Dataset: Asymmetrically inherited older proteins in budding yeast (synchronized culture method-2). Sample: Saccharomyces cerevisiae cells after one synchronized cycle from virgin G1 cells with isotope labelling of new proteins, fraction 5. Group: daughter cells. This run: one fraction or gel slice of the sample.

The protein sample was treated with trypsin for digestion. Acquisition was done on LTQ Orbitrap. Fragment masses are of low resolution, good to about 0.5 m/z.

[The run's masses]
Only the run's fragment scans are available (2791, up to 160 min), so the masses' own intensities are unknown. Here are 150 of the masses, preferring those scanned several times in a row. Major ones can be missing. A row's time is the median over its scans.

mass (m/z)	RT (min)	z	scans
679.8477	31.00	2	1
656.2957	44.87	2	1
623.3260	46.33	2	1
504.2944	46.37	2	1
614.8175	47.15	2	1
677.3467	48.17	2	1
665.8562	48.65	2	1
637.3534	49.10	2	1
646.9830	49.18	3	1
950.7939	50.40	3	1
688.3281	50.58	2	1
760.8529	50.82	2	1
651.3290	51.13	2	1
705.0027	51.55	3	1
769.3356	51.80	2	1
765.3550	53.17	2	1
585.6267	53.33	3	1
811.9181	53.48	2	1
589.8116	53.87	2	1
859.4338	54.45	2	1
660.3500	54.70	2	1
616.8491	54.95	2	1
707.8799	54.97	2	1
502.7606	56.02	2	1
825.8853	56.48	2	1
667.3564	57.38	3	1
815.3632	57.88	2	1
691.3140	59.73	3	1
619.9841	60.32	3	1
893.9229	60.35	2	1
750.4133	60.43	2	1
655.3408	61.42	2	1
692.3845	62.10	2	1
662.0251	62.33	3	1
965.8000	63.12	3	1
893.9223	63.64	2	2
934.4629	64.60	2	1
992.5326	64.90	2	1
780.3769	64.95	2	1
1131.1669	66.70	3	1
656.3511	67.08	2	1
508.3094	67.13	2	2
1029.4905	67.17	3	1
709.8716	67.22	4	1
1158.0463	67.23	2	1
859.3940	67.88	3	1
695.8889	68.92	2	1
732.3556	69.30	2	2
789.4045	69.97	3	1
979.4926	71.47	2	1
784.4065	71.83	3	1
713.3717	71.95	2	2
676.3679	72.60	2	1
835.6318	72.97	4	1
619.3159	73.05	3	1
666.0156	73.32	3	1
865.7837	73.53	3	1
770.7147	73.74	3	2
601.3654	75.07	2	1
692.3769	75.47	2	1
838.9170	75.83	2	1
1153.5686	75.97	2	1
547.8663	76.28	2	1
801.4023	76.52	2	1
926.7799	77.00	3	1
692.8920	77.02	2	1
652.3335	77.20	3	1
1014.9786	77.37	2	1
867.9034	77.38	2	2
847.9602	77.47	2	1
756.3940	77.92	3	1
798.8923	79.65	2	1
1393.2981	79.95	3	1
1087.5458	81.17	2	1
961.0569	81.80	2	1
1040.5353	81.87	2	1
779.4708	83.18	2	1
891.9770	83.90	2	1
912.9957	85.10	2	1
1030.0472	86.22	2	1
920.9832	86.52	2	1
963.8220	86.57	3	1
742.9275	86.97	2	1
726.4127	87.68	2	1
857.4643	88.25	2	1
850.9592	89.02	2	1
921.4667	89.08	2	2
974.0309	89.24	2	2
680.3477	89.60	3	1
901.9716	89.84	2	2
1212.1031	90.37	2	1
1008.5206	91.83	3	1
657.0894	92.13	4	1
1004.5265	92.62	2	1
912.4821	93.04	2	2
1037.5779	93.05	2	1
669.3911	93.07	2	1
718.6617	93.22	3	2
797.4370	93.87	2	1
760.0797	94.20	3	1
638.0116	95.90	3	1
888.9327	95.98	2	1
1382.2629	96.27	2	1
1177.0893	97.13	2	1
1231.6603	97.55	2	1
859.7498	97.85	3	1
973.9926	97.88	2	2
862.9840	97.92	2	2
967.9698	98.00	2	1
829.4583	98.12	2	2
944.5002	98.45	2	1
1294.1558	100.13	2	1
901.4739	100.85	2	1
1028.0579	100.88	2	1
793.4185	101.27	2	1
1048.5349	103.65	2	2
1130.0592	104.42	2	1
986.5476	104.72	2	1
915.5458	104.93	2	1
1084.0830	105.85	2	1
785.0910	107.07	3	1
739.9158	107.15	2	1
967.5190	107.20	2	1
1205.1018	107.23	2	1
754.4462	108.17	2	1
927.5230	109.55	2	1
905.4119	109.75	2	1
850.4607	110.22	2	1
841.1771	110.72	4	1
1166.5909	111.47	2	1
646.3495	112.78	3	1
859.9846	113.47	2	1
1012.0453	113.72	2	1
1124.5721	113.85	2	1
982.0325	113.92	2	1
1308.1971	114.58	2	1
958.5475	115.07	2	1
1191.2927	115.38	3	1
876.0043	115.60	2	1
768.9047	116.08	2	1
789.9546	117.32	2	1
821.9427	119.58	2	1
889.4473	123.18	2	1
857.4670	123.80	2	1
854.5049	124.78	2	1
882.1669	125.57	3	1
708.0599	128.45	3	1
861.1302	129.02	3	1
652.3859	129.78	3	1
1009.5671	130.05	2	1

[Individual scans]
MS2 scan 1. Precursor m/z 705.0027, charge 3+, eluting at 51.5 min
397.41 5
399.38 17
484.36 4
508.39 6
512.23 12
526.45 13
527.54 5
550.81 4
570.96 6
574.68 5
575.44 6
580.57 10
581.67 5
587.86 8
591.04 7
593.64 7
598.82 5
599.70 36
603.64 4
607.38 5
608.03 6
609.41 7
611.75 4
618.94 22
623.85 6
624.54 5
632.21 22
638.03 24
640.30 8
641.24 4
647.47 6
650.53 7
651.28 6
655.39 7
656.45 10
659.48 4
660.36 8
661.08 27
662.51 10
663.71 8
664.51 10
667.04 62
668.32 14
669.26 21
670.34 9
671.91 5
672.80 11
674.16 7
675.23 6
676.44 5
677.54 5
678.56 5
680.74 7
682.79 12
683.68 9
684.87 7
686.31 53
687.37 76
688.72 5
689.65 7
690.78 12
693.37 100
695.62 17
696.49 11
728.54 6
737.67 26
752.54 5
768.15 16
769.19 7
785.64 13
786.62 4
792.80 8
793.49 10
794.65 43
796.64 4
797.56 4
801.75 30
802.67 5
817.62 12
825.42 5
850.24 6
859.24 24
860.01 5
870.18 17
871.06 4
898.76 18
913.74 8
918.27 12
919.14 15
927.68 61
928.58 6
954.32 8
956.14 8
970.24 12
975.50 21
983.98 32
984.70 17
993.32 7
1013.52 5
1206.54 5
Peptide call: DSDGHQFIITSDRDEHIK (prob. 99%)
Annotation: 667.04 -> y17(3+), 927.68 -> b16(2+), 794.65 -> b14(2+), 599.70 -> y15(3+), 983.98 -> b17(2+), 801.75 -> y13(2+), 737.67 -> y12(2+), 859.24 -> b15(2+), 618.94 -> b16(3+), 898.76 -> y15(2+), 870.18 -> y14(2+), 399.38 -> y6(2+) or y10-18(3+), 526.45 -> y4, 512.23 -> b5, 580.57 -> y14(3+), 656.45 -> b17(3+), 640.30 -> b6, 956.14 -> y16(2+), 607.38 -> y10(2+), 1013.52 -> b9, 527.54 -> y4 13C, 550.81 -> y9(2+)

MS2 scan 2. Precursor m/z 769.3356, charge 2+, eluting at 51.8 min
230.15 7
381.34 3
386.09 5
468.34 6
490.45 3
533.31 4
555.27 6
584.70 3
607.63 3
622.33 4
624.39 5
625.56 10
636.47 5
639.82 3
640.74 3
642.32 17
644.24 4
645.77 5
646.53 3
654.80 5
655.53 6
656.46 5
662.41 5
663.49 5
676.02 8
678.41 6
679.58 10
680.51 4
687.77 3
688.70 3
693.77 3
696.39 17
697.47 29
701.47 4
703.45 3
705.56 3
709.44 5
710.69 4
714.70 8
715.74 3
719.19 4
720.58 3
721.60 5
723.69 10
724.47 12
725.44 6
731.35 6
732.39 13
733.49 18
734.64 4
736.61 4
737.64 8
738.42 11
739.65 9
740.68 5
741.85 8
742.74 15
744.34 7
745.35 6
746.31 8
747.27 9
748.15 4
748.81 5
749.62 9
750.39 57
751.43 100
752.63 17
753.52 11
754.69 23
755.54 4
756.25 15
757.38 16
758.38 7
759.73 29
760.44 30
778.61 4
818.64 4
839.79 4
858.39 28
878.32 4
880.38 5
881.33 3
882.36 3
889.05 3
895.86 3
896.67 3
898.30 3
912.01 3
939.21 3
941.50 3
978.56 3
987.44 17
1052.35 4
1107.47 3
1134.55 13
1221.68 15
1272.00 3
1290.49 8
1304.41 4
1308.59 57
Peptide call: TQSSFESESSSFSK (prob. 99%)
Annotation: 1308.59 -> y12, 750.39 -> b7-17, 760.44 -> parent-18(2+), 858.39 -> y8, 987.44 -> y9, 642.32 -> y6, 1221.68 -> y11, 1134.55 -> y10, 1290.49 -> y12-18, 230.15 -> b2, 555.27 -> y5, 468.34 -> y4, 624.39 -> y6-18, 533.31 -> b5-18, 1052.35 -> b10-18, 878.32 -> b8-18, 381.34 -> y3

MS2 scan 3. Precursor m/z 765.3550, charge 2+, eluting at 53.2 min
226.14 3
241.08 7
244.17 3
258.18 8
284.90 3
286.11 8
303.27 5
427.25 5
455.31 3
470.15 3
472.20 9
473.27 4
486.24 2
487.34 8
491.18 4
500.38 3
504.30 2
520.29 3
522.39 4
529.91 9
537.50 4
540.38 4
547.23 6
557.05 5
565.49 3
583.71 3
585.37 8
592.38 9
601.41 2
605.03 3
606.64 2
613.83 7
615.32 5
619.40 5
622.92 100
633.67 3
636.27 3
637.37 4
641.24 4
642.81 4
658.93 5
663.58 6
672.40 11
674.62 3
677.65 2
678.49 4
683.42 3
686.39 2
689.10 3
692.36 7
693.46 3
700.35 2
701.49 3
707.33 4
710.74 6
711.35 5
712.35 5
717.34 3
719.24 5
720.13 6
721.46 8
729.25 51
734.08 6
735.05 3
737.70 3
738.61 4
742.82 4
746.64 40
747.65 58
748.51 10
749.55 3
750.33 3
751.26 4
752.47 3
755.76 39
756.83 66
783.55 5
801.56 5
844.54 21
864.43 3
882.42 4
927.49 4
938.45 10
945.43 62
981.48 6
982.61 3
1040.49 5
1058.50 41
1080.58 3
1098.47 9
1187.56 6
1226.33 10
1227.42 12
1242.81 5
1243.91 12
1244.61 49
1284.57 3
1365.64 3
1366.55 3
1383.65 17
Peptide call: WVGEITDHC(+57.02)EGVK (prob. 99%)
Annotation: 622.92 -> y11(2+), 756.83 -> parent-18(2+), 945.43 -> y8, 729.25 -> y6, 1244.61 -> y11, 1058.50 -> y9, 844.54 -> y7, 1383.65 -> b12, 1227.42 -> b10, 672.40 -> y12(2+), 938.45 -> b8, 1098.47 -> b9, 592.38 -> y5, 529.91 -> y9(2+), 472.20 -> b4, 286.11 -> b2, 258.18 -> a2, 585.37 -> b5, 1187.56 -> y10, 711.35 -> y6-18, 303.27 -> y3, 1040.49 -> y9-18, 927.49 -> y8-18, 1365.64 -> b12-18, 1284.57 -> b11, 686.39 -> b6

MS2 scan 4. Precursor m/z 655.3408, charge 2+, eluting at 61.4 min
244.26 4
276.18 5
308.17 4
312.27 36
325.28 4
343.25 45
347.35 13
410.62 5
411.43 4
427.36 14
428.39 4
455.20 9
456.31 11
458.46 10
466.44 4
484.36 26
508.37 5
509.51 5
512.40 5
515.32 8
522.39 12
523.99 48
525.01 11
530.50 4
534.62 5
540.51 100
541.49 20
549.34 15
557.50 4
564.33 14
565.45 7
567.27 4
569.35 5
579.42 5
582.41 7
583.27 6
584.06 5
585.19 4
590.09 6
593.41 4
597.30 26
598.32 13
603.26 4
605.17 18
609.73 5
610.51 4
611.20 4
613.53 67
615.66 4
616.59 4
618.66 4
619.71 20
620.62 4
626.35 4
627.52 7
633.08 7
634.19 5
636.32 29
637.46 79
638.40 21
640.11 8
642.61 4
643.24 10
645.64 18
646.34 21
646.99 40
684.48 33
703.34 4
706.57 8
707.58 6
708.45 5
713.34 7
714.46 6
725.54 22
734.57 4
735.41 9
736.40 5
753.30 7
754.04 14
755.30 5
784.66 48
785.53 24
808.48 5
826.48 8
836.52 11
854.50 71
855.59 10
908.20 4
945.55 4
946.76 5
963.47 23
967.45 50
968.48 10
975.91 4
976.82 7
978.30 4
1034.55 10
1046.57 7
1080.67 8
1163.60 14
Peptide call: NDLLEQLHAEK (prob. 99%)
Annotation: 854.50 -> y7, 967.45 -> y8, 343.25 -> b3, 484.36 -> y4, 597.30 -> y5, 963.47 -> b8, 725.54 -> y6, 646.34 -> parent-18(2+), 1163.60 -> b10, 347.35 -> y3, 598.32 -> y5 13C, 456.31 -> b4, 836.52 -> y7-18, 1034.55 -> b9, 968.48 -> y8 13C, 855.59 -> y7 13C, 826.48 -> b7, 1080.67 -> y9, 713.34 -> b6, 579.42 -> y5-18, 808.48 -> b7-18, 276.18 -> y2, 945.55 -> b8-18, 325.28 -> b3-18, 567.27 -> b5-18

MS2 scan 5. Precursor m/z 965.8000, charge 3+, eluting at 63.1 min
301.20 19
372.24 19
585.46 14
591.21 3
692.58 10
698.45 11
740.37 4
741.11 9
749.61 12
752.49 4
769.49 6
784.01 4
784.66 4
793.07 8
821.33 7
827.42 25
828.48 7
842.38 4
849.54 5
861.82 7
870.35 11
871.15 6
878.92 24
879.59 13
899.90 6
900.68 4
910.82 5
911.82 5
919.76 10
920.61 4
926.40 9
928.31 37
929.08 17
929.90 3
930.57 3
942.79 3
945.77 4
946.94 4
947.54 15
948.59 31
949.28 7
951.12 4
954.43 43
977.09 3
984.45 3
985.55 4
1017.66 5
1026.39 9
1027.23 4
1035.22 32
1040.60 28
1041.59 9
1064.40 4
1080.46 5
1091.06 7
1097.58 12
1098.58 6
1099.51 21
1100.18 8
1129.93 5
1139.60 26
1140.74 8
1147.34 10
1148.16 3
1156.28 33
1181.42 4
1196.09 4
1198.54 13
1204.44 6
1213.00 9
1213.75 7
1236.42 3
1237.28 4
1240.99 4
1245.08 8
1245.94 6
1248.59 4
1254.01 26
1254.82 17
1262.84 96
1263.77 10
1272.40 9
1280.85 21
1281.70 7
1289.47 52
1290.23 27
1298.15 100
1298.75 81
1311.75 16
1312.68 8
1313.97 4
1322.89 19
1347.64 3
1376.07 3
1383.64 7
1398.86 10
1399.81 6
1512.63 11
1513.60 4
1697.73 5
Peptide call: NHKEEMSQLTGQNSGDVNVEINVAPGK (prob. 99%)
Annotation: 1298.15 -> b24(2+), 1262.84 -> b23(2+), 928.31 -> b17(2+), 1156.28 -> b21(2+), 1035.22 -> b19(2+), 1040.60 -> y10, 1254.01 -> b23-18(2+) or b23-17(2+), 1139.60 -> y11, 827.42 -> y8, 878.92 -> b16(2+), 1099.51 -> b20(2+), 1322.89 -> y25(2+), 372.24 -> y4, 301.20 -> y3, 1311.75 -> y13, 947.54 -> y19-18(2+), 585.46 -> y6, 1198.54 -> b10, 1097.58 -> b9, 749.61 -> b13(2+), 1512.63 -> y15, 870.35 -> b16-17(2+) or b16-18(2+), 698.45 -> y7, 692.58 -> b12(2+), 1147.34 -> b21-18(2+), 1398.86 -> y14, 1213.00 -> b22(2+), 1041.59 -> y10 13C, 926.40 -> y9, 1026.39 -> b19-18(2+) or b19-17(2+), 793.07 -> b14(2+), 1140.74 -> y11 13C, 1312.68 -> y13 13C, 828.48 -> y8 13C, 1383.64 -> b12, 1399.81 -> y14 13C, 769.49 -> b6, 899.90 -> y18(2+), 1098.58 -> b9 13C, 1080.46 -> b9-17, 849.54 -> y17(2+), 1697.73 -> y17, 985.55 -> b18(2+), 1513.60 -> y15 13C, 984.45 -> b8

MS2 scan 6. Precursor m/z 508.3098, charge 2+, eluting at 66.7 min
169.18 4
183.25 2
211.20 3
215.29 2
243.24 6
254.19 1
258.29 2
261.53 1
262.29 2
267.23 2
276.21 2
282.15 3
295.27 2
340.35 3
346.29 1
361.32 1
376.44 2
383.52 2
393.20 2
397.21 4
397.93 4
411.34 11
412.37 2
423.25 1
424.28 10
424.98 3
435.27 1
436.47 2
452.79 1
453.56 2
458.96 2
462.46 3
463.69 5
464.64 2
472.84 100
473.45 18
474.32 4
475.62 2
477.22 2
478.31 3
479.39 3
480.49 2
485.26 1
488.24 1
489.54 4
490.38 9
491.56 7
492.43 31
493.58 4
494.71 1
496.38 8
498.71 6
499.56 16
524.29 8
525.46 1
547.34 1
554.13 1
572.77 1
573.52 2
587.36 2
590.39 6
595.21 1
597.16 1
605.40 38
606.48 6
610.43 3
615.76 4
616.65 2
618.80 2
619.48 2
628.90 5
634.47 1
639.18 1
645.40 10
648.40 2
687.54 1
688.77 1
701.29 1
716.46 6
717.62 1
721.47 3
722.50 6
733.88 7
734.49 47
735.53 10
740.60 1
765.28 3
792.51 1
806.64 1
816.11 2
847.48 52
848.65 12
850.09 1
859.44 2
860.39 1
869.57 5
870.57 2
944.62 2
Peptide call: APIEIPLEK(+6.02) (prob. 99%)
Annotation: 472.84 -> y8(2+), 847.48 -> y7, 734.49 -> y6, 605.40 -> y5, 492.43 -> y4, 499.56 -> parent-18(2+), 848.65 -> y7 13C, 411.34 -> b4, 424.28 -> y7(2+), 735.53 -> y6 13C, 496.38 -> a5, 524.29 -> b5, 606.48 -> y5 13C, 169.18 -> b2, 493.58 -> y4 13C, 412.37 -> b4 13C, 525.46 -> b5 13C

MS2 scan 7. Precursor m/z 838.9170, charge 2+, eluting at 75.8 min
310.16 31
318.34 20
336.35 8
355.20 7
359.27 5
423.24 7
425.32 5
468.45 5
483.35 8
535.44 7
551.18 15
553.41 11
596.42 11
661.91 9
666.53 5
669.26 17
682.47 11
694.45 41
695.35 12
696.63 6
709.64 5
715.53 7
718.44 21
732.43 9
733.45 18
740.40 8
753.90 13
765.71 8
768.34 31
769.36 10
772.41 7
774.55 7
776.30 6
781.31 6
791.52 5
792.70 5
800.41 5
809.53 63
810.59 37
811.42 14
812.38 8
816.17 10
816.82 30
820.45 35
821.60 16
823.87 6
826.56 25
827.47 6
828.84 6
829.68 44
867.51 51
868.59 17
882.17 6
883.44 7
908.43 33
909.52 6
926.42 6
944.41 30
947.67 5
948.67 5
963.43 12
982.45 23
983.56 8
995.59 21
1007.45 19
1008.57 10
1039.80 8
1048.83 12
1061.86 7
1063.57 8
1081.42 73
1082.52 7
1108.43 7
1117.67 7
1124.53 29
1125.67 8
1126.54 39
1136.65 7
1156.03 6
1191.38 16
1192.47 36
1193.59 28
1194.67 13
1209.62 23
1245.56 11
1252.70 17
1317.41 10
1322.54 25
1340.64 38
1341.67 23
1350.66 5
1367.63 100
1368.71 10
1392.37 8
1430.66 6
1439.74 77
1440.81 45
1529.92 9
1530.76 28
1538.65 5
Peptide call: GLALLQHDFEQDYK (prob. 99%)
Annotation: 1367.63 -> b12, 1081.42 -> y8, 829.68 -> parent-18(2+), 1192.47 -> y9-17, 310.16 -> y2, 944.41 -> y7, 1124.53 -> b10, 1193.59 -> y9-17 13C, 1530.76 -> b13, 1322.54 -> y10, 1209.62 -> y9, 718.44 -> y11(2+), 995.59 -> b9, 733.45 -> b7, 1252.70 -> b11, 753.90 -> y12(2+), 596.42 -> b6, 1368.71 -> b12 13C, 661.91 -> y10(2+), 1125.67 -> b10 13C, 1063.57 -> y8-18, 1082.52 -> y8 13C, 355.20 -> b4, 715.53 -> b7-18, 926.42 -> y7-18, 468.45 -> b5, 1350.66 -> b12-17, 425.32 -> y3

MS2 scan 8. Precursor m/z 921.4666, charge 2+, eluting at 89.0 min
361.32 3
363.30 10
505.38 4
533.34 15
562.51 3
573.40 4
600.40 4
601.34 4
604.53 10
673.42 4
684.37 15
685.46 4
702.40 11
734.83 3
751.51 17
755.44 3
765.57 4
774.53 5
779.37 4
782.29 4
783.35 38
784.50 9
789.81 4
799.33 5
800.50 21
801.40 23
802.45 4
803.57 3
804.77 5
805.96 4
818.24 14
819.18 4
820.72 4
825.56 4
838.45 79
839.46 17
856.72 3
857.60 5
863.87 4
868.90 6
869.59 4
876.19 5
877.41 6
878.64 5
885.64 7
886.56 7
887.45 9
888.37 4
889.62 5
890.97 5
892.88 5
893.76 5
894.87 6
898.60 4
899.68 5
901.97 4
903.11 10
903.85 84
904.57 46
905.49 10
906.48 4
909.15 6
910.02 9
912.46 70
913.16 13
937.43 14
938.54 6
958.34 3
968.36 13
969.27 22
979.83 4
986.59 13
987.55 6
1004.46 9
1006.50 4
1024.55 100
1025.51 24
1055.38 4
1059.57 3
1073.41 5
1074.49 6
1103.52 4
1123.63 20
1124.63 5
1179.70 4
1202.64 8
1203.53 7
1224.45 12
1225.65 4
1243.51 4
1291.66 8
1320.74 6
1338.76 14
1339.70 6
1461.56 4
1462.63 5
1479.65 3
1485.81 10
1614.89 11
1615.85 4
Peptide call: QVEFNTVSVSFAGLSEK (prob. 99%)
Annotation: 1024.55 -> y10, 838.45 -> y8, 912.46 -> parent-18(2+), 1025.51 -> y10 13C, 801.40 -> b7-17, 800.50 -> b7-18, 1123.63 -> y11, 839.46 -> y8 13C, 751.51 -> y7, 533.34 -> y5, 1338.76 -> y13, 937.43 -> y9, 818.24 -> b7, 986.59 -> b9-18, 1224.45 -> y12, 702.40 -> b6-17, 1614.89 -> y15, 363.30 -> y3, 1485.81 -> y14, 604.53 -> y6, 887.45 -> b8-18, 1004.46 -> b9, 1291.66 -> b12-18, 1074.49 -> b10-17, 938.54 -> y9 13C, 1339.70 -> y13 13C, 1320.74 -> y13-18, 1124.63 -> y11 13C, 802.45 -> b7-17 13C, 601.34 -> b5-17, 600.40 -> b5-18, 819.18 -> b7 13C, 1615.85 -> y15 13C, 1006.50 -> y10-18, 1225.65 -> y12 13C, 1479.65 -> b14

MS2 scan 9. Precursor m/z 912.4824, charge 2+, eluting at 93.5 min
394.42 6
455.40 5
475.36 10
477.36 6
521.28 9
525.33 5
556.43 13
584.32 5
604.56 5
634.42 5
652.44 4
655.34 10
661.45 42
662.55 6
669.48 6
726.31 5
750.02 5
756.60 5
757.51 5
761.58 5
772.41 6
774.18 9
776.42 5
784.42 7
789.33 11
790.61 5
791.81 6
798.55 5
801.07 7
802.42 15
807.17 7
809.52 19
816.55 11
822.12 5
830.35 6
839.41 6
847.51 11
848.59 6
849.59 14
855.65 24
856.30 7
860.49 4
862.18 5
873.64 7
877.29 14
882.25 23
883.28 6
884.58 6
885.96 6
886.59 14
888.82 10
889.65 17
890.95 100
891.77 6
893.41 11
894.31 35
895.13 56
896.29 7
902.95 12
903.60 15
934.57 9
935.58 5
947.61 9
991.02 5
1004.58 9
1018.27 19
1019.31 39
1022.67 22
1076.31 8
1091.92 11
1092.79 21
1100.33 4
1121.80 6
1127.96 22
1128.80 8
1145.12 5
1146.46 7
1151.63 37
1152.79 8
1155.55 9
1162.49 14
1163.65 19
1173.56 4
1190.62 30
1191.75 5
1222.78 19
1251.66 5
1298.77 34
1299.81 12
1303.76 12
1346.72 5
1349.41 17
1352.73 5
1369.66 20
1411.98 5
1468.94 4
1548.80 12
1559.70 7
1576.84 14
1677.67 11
Peptide call: FIIAEC(+57.02)ITSQGESLKK (prob. 75%)
Annotation: 661.45 -> y6, 1163.65 -> b10, 903.60 -> parent-18(2+), 556.43 -> b5-18, 847.51 -> b7, 1677.67 -> b15, 789.33 -> y7, 475.36 -> y4, 1146.46 -> b10-17, 662.55 -> y6 13C, 772.41 -> y7-17, 848.59 -> b7 13C, 604.56 -> y5

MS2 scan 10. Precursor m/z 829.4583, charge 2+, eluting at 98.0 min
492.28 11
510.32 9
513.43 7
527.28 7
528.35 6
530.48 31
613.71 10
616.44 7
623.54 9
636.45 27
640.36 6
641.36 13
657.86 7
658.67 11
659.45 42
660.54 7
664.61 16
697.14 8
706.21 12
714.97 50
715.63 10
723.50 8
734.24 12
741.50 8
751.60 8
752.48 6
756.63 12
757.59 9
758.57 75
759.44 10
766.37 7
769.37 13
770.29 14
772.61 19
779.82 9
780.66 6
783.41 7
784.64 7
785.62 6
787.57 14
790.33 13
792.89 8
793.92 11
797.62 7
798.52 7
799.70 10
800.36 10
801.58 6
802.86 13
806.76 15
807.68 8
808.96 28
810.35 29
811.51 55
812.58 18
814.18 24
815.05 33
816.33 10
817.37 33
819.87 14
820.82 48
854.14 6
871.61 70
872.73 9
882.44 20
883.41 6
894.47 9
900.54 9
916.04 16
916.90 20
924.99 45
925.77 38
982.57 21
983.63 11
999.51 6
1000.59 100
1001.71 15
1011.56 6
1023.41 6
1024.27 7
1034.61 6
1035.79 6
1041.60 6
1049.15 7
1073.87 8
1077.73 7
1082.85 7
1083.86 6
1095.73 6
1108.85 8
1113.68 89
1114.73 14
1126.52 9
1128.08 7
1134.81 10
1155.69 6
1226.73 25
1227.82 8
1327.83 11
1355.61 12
Peptide call: NDTTLLEIVENLKR (prob. 99%)
Annotation: 1000.59 -> y8, 1113.68 -> y9, 758.57 -> y6, 871.61 -> y7, 714.97 -> y12(2+), 820.82 -> parent-18(2+), 659.45 -> y5, 530.48 -> y4, 1226.73 -> y10, 982.57 -> b9-17, 882.44 -> b8-18, 772.61 -> y13(2+), 664.61 -> y11(2+), 1001.71 -> y8 13C, 787.57 -> b7, 1114.73 -> y9 13C, 641.36 -> b6-17, 769.37 -> b7-18, 1327.83 -> y11, 759.44 -> y6 13C, 872.73 -> y7 13C, 900.54 -> b8, 741.50 -> y6-17, 1227.82 -> y10 13C, 513.43 -> y4-17, 660.54 -> y5 13C, 527.28 -> b5-18, 640.36 -> b6-18, 1095.73 -> y9-18, 999.51 -> b9

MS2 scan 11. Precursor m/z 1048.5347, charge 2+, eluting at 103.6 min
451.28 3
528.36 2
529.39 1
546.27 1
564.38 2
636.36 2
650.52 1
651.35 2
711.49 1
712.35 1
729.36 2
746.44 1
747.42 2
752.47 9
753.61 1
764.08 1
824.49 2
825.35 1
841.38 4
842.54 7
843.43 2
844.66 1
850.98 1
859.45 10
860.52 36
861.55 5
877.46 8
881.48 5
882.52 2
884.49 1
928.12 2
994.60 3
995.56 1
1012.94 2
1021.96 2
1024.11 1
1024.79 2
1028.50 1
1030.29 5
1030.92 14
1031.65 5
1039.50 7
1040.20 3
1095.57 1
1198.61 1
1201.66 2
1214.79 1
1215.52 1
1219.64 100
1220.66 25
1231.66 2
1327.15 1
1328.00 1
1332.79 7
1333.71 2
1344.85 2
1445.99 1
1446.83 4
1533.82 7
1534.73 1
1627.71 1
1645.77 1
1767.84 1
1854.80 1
Peptide call: QLSSFSNIPQLETSLFER (prob. 99%)
Annotation: 1219.64 -> y10, 860.52 -> b8-17, 1220.66 -> y10 13C, 859.45 -> b8-18, 752.47 -> y6, 877.46 -> b8, 1039.50 -> parent-18(2+), 1332.79 -> y11, 1533.82 -> y13, 881.48 -> y7, 861.55 -> b8-17 13C, 1446.83 -> y12, 451.28 -> y3, 994.60 -> y8, 651.35 -> y5, 1333.71 -> y11 13C, 564.38 -> y4, 882.52 -> y7 13C, 995.56 -> y8 13C, 1534.73 -> y13 13C, 753.61 -> y6 13C

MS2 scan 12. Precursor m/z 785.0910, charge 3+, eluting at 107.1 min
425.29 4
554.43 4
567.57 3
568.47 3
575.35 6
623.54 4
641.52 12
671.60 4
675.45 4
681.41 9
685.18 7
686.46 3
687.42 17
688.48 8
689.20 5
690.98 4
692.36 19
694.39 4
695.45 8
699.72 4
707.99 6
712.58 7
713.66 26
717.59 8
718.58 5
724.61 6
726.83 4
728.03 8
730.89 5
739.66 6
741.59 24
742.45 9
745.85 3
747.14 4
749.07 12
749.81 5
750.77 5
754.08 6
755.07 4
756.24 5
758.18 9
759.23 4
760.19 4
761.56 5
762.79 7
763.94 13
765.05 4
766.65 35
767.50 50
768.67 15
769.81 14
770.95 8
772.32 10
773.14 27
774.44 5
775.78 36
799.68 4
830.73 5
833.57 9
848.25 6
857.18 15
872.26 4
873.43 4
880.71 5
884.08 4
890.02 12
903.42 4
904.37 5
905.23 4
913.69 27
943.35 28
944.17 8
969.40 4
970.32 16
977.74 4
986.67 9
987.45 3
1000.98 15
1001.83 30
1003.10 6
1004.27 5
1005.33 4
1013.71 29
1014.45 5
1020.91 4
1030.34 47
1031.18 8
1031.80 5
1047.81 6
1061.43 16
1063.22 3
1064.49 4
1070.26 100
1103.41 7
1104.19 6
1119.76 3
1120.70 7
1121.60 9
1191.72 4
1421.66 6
Peptide call: TIISLLDTISLHNDEISNNLK (prob. 99%)
Annotation: 1070.26 -> y19(2+), 1013.71 -> y18(2+), 913.69 -> y16(2+), 713.66 -> y19(3+), 692.36 -> y12(2+), 970.32 -> b9, 857.18 -> b8 or y15(2+), 749.07 -> y13(2+), 890.02 -> b16(2+), 833.57 -> b15(2+), 1421.66 -> b13, 756.24 -> b7

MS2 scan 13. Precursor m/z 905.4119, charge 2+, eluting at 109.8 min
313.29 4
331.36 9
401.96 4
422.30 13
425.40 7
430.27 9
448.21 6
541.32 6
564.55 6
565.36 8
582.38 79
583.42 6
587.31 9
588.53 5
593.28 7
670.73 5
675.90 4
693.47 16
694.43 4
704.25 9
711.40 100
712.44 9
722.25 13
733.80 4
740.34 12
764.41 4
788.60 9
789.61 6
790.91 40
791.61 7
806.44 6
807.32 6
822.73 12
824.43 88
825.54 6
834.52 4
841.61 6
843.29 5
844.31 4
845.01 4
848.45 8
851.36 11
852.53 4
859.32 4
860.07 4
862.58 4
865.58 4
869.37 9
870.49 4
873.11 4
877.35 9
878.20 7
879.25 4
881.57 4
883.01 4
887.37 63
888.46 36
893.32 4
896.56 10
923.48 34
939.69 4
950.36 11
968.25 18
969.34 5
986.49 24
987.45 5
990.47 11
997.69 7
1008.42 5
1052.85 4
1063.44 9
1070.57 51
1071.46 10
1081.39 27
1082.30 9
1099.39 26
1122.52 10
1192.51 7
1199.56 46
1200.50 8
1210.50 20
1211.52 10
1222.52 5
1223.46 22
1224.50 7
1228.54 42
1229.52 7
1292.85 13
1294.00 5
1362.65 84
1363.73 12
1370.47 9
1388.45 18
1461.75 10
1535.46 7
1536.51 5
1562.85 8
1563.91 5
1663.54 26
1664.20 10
Peptide call: C(+57.02)STVYEFVLEC(+57.02)FQK (prob. 99%)
Annotation: 711.40 -> y5, 824.43 -> y6, 1362.65 -> y10, 582.38 -> y4, 887.37 -> b7, 1070.57 -> y8, 1199.56 -> y9, 1228.54 -> b10, 888.46 -> b7 13C, 923.48 -> y7, 1099.39 -> b9, 986.49 -> b8, 1210.50 -> b10-18, 722.25 -> b6-18, 422.30 -> y3, 1363.73 -> y10 13C, 740.34 -> b6, 1461.75 -> y11, 1071.46 -> y8 13C, 1211.52 -> b10-18 13C, 896.56 -> parent-18(2+), 712.44 -> y5 13C, 430.27 -> b4-18, 869.37 -> b7-18, 1200.50 -> y9 13C, 565.36 -> y4-17, 1562.85 -> y12, 1229.52 -> b10 13C, 593.28 -> b5-18, 806.44 -> y6-18, 448.21 -> b4, 1563.91 -> y12 13C, 987.45 -> b8 13C, 870.49 -> b7-18 13C

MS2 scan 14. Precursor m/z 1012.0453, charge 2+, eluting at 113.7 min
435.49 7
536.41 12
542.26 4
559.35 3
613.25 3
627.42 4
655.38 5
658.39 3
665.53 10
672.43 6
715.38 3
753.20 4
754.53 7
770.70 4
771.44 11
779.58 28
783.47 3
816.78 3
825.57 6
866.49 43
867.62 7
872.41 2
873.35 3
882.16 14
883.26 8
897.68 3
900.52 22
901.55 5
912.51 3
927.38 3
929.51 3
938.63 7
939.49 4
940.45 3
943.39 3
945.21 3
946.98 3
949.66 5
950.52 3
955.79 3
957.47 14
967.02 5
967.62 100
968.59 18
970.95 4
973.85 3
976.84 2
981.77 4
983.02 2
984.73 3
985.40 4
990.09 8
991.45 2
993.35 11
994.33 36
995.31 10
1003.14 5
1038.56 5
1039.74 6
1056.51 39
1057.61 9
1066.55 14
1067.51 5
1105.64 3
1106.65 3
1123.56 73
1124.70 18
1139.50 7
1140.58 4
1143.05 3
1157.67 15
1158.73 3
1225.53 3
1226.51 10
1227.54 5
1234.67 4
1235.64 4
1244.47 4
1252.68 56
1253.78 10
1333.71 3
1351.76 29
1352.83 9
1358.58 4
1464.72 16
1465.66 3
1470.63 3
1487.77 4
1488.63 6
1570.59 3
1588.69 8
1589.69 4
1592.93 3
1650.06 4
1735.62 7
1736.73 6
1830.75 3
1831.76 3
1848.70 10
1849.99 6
Peptide call: IFLGQLVEGVTSNETFLR (prob. 99%)
Annotation: 967.62 -> y8, 1123.56 -> y10, 1252.68 -> y11, 866.49 -> y7, 1056.51 -> b10, 1351.76 -> y12, 779.58 -> y6, 900.52 -> b8, 968.59 -> y8 13C, 1124.70 -> y10 13C, 1464.72 -> y13, 1157.67 -> b11, 1066.55 -> y9, 882.16 -> y16(2+), 957.47 -> b9, 536.41 -> y4, 771.44 -> b7, 1253.78 -> y11 13C, 665.53 -> y5, 1226.51 -> b12-18, 1057.61 -> b10 13C, 1352.83 -> y12 13C, 1588.69 -> b15, 754.53 -> b7-17, 867.62 -> y7 13C, 672.43 -> b6, 655.38 -> b6-17, 1067.51 -> y9 13C, 901.55 -> b8 13C, 1038.56 -> b10-18, 1234.67 -> y11-18, 1589.69 -> b15 13C, 1487.77 -> b14, 542.26 -> b5-17, 1105.64 -> y10-18, 559.35 -> b5, 1465.66 -> y13 13C, 1158.73 -> b11 13C, 1333.71 -> y12-18, 1592.93 -> y14

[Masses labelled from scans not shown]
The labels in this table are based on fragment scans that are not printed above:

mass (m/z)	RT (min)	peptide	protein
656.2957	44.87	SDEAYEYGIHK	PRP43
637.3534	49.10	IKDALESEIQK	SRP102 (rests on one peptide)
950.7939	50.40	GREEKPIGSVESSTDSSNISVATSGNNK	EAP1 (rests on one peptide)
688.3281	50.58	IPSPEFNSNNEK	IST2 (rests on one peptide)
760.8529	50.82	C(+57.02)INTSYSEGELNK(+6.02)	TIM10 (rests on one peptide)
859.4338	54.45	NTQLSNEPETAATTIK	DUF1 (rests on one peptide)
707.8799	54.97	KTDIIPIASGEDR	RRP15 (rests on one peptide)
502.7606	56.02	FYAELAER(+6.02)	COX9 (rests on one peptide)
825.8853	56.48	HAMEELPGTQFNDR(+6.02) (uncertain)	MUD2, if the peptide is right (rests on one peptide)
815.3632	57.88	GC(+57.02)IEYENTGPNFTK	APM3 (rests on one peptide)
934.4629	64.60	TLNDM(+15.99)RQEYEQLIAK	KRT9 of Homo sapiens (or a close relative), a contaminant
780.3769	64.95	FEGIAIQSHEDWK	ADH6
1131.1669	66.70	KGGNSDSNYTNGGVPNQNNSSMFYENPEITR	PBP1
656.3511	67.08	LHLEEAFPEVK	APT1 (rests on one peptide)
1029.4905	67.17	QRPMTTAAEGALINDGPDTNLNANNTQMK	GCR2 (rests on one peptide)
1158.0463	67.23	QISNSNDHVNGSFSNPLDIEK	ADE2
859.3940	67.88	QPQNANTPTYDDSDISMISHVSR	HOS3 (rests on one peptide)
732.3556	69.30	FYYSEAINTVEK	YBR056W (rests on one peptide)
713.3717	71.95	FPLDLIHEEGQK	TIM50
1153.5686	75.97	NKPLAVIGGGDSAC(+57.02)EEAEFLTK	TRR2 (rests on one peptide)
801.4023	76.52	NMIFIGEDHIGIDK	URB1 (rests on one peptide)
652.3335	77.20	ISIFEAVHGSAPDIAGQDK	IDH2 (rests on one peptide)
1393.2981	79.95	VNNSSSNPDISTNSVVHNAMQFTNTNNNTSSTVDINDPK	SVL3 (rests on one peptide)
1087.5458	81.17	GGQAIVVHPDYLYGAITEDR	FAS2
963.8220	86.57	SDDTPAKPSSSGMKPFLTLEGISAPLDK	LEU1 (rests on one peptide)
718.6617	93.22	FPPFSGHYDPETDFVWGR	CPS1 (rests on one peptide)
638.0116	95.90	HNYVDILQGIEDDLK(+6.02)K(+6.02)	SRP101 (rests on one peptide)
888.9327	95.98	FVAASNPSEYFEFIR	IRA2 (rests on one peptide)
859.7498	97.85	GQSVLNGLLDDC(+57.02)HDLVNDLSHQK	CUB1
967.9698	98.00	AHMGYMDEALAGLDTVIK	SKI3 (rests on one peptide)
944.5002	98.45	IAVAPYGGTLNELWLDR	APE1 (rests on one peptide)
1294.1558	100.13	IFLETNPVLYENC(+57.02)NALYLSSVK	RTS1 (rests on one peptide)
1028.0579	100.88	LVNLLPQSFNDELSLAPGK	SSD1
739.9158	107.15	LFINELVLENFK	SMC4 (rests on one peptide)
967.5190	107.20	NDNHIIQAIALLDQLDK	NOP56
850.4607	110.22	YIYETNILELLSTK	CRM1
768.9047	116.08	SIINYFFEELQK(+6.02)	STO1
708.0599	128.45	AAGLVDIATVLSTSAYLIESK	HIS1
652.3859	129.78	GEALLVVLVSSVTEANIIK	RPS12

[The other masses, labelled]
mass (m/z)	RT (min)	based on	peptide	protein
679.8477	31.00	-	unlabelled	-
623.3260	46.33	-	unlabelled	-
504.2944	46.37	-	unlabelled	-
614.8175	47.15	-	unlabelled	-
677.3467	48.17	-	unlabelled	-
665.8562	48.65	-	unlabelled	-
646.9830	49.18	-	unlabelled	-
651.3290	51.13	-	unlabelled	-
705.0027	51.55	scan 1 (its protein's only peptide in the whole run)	DSDGHQFIITSDRDEHIK	TRM82 (rests on one peptide)
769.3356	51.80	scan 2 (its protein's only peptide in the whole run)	TQSSFESESSSFSK	DSF2 (rests on one peptide)
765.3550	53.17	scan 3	WVGEITDHC(+57.02)EGVK	RHO3
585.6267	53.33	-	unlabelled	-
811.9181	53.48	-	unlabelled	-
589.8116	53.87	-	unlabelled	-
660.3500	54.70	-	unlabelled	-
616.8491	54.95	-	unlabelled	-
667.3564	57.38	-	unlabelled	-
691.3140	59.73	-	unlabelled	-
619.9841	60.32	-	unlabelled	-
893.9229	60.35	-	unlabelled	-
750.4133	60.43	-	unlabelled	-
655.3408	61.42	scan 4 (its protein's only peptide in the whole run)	NDLLEQLHAEK	RKI1 (rests on one peptide)
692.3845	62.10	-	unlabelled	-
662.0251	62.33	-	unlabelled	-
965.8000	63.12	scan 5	NHKEEMSQLTGQNSGDVNVEINVAPGK	KRT9 of Homo sapiens (or a close relative), a contaminant
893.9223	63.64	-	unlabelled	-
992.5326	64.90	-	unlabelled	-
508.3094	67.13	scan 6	APIEIPLEK(+6.02)	SCP160
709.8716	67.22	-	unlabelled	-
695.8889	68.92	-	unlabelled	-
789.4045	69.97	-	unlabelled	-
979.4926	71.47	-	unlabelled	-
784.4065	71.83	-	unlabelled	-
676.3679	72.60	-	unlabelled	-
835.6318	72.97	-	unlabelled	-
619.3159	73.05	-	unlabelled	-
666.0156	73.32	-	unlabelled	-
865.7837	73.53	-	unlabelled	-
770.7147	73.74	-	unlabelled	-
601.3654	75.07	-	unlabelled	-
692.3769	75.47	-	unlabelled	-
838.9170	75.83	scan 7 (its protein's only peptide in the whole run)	GLALLQHDFEQDYK	MNN5 (rests on one peptide)
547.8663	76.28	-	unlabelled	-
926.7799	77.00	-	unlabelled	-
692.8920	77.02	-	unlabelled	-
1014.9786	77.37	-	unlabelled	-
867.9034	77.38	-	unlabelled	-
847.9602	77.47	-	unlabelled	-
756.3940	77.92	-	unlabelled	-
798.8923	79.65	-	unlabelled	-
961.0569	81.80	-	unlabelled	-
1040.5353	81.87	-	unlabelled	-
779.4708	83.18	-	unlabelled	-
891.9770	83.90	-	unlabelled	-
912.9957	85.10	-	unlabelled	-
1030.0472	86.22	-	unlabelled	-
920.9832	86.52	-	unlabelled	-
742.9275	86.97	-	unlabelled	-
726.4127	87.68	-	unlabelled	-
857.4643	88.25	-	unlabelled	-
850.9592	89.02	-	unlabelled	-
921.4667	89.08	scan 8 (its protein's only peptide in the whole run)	QVEFNTVSVSFAGLSEK	GSH2 (rests on one peptide)
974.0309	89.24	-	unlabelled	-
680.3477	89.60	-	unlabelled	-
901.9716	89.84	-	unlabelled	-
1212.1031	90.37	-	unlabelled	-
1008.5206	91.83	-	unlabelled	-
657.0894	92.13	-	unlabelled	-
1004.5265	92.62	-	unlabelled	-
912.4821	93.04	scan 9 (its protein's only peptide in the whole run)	FIIAEC(+57.02)ITSQGESLKK (uncertain)	LAM1, if the peptide is right (rests on one peptide)
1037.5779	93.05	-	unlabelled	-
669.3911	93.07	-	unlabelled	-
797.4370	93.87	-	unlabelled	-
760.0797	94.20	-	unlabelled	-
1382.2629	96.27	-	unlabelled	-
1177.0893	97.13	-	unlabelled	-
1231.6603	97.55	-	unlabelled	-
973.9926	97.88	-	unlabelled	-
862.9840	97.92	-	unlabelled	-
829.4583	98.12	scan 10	NDTTLLEIVENLKR	GDH2
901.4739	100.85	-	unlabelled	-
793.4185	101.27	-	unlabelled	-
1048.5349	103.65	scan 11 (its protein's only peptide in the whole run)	QLSSFSNIPQLETSLFER	ECM32 (rests on one peptide)
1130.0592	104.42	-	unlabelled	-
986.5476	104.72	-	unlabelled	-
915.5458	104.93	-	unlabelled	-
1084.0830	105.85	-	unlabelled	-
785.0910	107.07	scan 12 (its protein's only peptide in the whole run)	TIISLLDTISLHNDEISNNLK	BEM2 (rests on one peptide)
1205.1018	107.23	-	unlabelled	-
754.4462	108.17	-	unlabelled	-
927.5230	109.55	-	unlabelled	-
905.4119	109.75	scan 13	C(+57.02)STVYEFVLEC(+57.02)FQK	FAA1
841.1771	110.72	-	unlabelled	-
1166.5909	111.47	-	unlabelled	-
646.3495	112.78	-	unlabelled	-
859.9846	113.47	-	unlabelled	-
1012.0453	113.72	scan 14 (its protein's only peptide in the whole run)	IFLGQLVEGVTSNETFLR	GEA1 (rests on one peptide)
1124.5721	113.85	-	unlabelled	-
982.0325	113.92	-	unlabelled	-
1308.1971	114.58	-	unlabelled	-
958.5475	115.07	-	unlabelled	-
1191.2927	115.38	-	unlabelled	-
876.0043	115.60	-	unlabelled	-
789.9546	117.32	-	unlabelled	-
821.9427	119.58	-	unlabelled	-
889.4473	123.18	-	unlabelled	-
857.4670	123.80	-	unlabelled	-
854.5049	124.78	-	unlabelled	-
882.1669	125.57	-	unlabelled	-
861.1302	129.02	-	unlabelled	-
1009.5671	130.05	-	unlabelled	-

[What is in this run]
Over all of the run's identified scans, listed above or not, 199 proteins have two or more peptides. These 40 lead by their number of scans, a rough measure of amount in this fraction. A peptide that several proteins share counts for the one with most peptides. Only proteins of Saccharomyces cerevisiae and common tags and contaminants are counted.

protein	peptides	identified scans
Glyceraldehyde-3-phosphate dehydrogenase 2 (TDH2, P00358) (or a close relative)	4	66
Alcohol dehydrogenase 1 (ADH1, P00330)	3	49
Elongation factor 3A (YEF3, P16521)	9	43
Phosphoglycerate kinase (PGK1, P00560)	2	29
ATP-dependent RNA helicase eIF4A (TIF1, P10081)	4	28
Small ribosomal subunit protein uS9A (RPS16A, P0CX51)	2	14
Fatty acid synthase subunit alpha (FAS2, P19097)	8	13
Ketol-acid reductoisomerase, mitochondrial (ILV5, P06168)	3	12
Actin (ACT1, P60010)	3	12
Elongation factor 2 (EFT1, P32324)	6	9
Keratin, type I cytoskeletal 14 (KRT14, P02533, Homo sapiens), a common contaminant	6	9
Citrate synthase, mitochondrial (CIT1, P00890)	5	9
Alanine--tRNA ligase, mitochondrial (ALA1, P40825)	4	9
Long-chain-fatty-acid--CoA ligase 1 (FAA1, P30624)	6	8
Fatty acid synthase subunit beta (FAS1, P07149)	5	8
Elongation factor 1-alpha (TEF1, P02994)	3	8
Triosephosphate isomerase (TPI1, P00942)	3	8
Valine--tRNA ligase, mitochondrial (VAS1, P07806)	7	7
Acetyl-CoA carboxylase (ACC1, Q00955)	6	7
Ribosome-associated molecular chaperone SSB2 (SSB2, P40150)	6	7
Heat shock protein SSA1 (SSA1, P10591)	6	7
Glucose-6-phosphate isomerase (PGI1, P12709)	4	7
DNA-directed RNA polymerase I subunit RPA190 (RPA190, P10964)	5	6
Protein transport protein SEC23 (SEC23, P15303)	5	6
Small ribosomal subunit protein uS8A (RPS22A, P0C0W1) (or a close relative)	3	6
Phenylalanine--tRNA ligase beta subunit (FRS1, P15624)	3	6
Heat shock protein 60, mitochondrial (HSP60, P19882)	4	5
Clathrin heavy chain (CHC1, P22137)	4	5
Heat shock protein STI1 (STI1, P15705)	4	5
Phosphoribosylformylglycinamidine synthase (ADE6, P38972)	4	5
DNA topoisomerase 2 (TOP2, P06786)	4	5
Cytochrome b-c1 complex subunit Rieske, mitochondrial (RIP1, P08067)	3	5
ATP phosphoribosyltransferase (HIS1, P00498)	3	5
Coatomer subunit gamma (SEC21, P32074)	3	5
ADP-ribosylation factor guanine nucleotide-exchange factor SEC7 (SEC7, P11075)	3	5
Glyceraldehyde-3-phosphate dehydrogenase 3 (TDH3, P00359)	2	5
6-phosphogluconate dehydrogenase, decarboxylating 1 (GND1, P38720)	4	4
NADP-dependent alcohol dehydrogenase 6 (ADH6, Q04894)	4	4
Serine--tRNA ligase, cytoplasmic (SES1, P07284)	4	4
Pyruvate decarboxylase isozyme 1 (PDC1, P06169)	4	4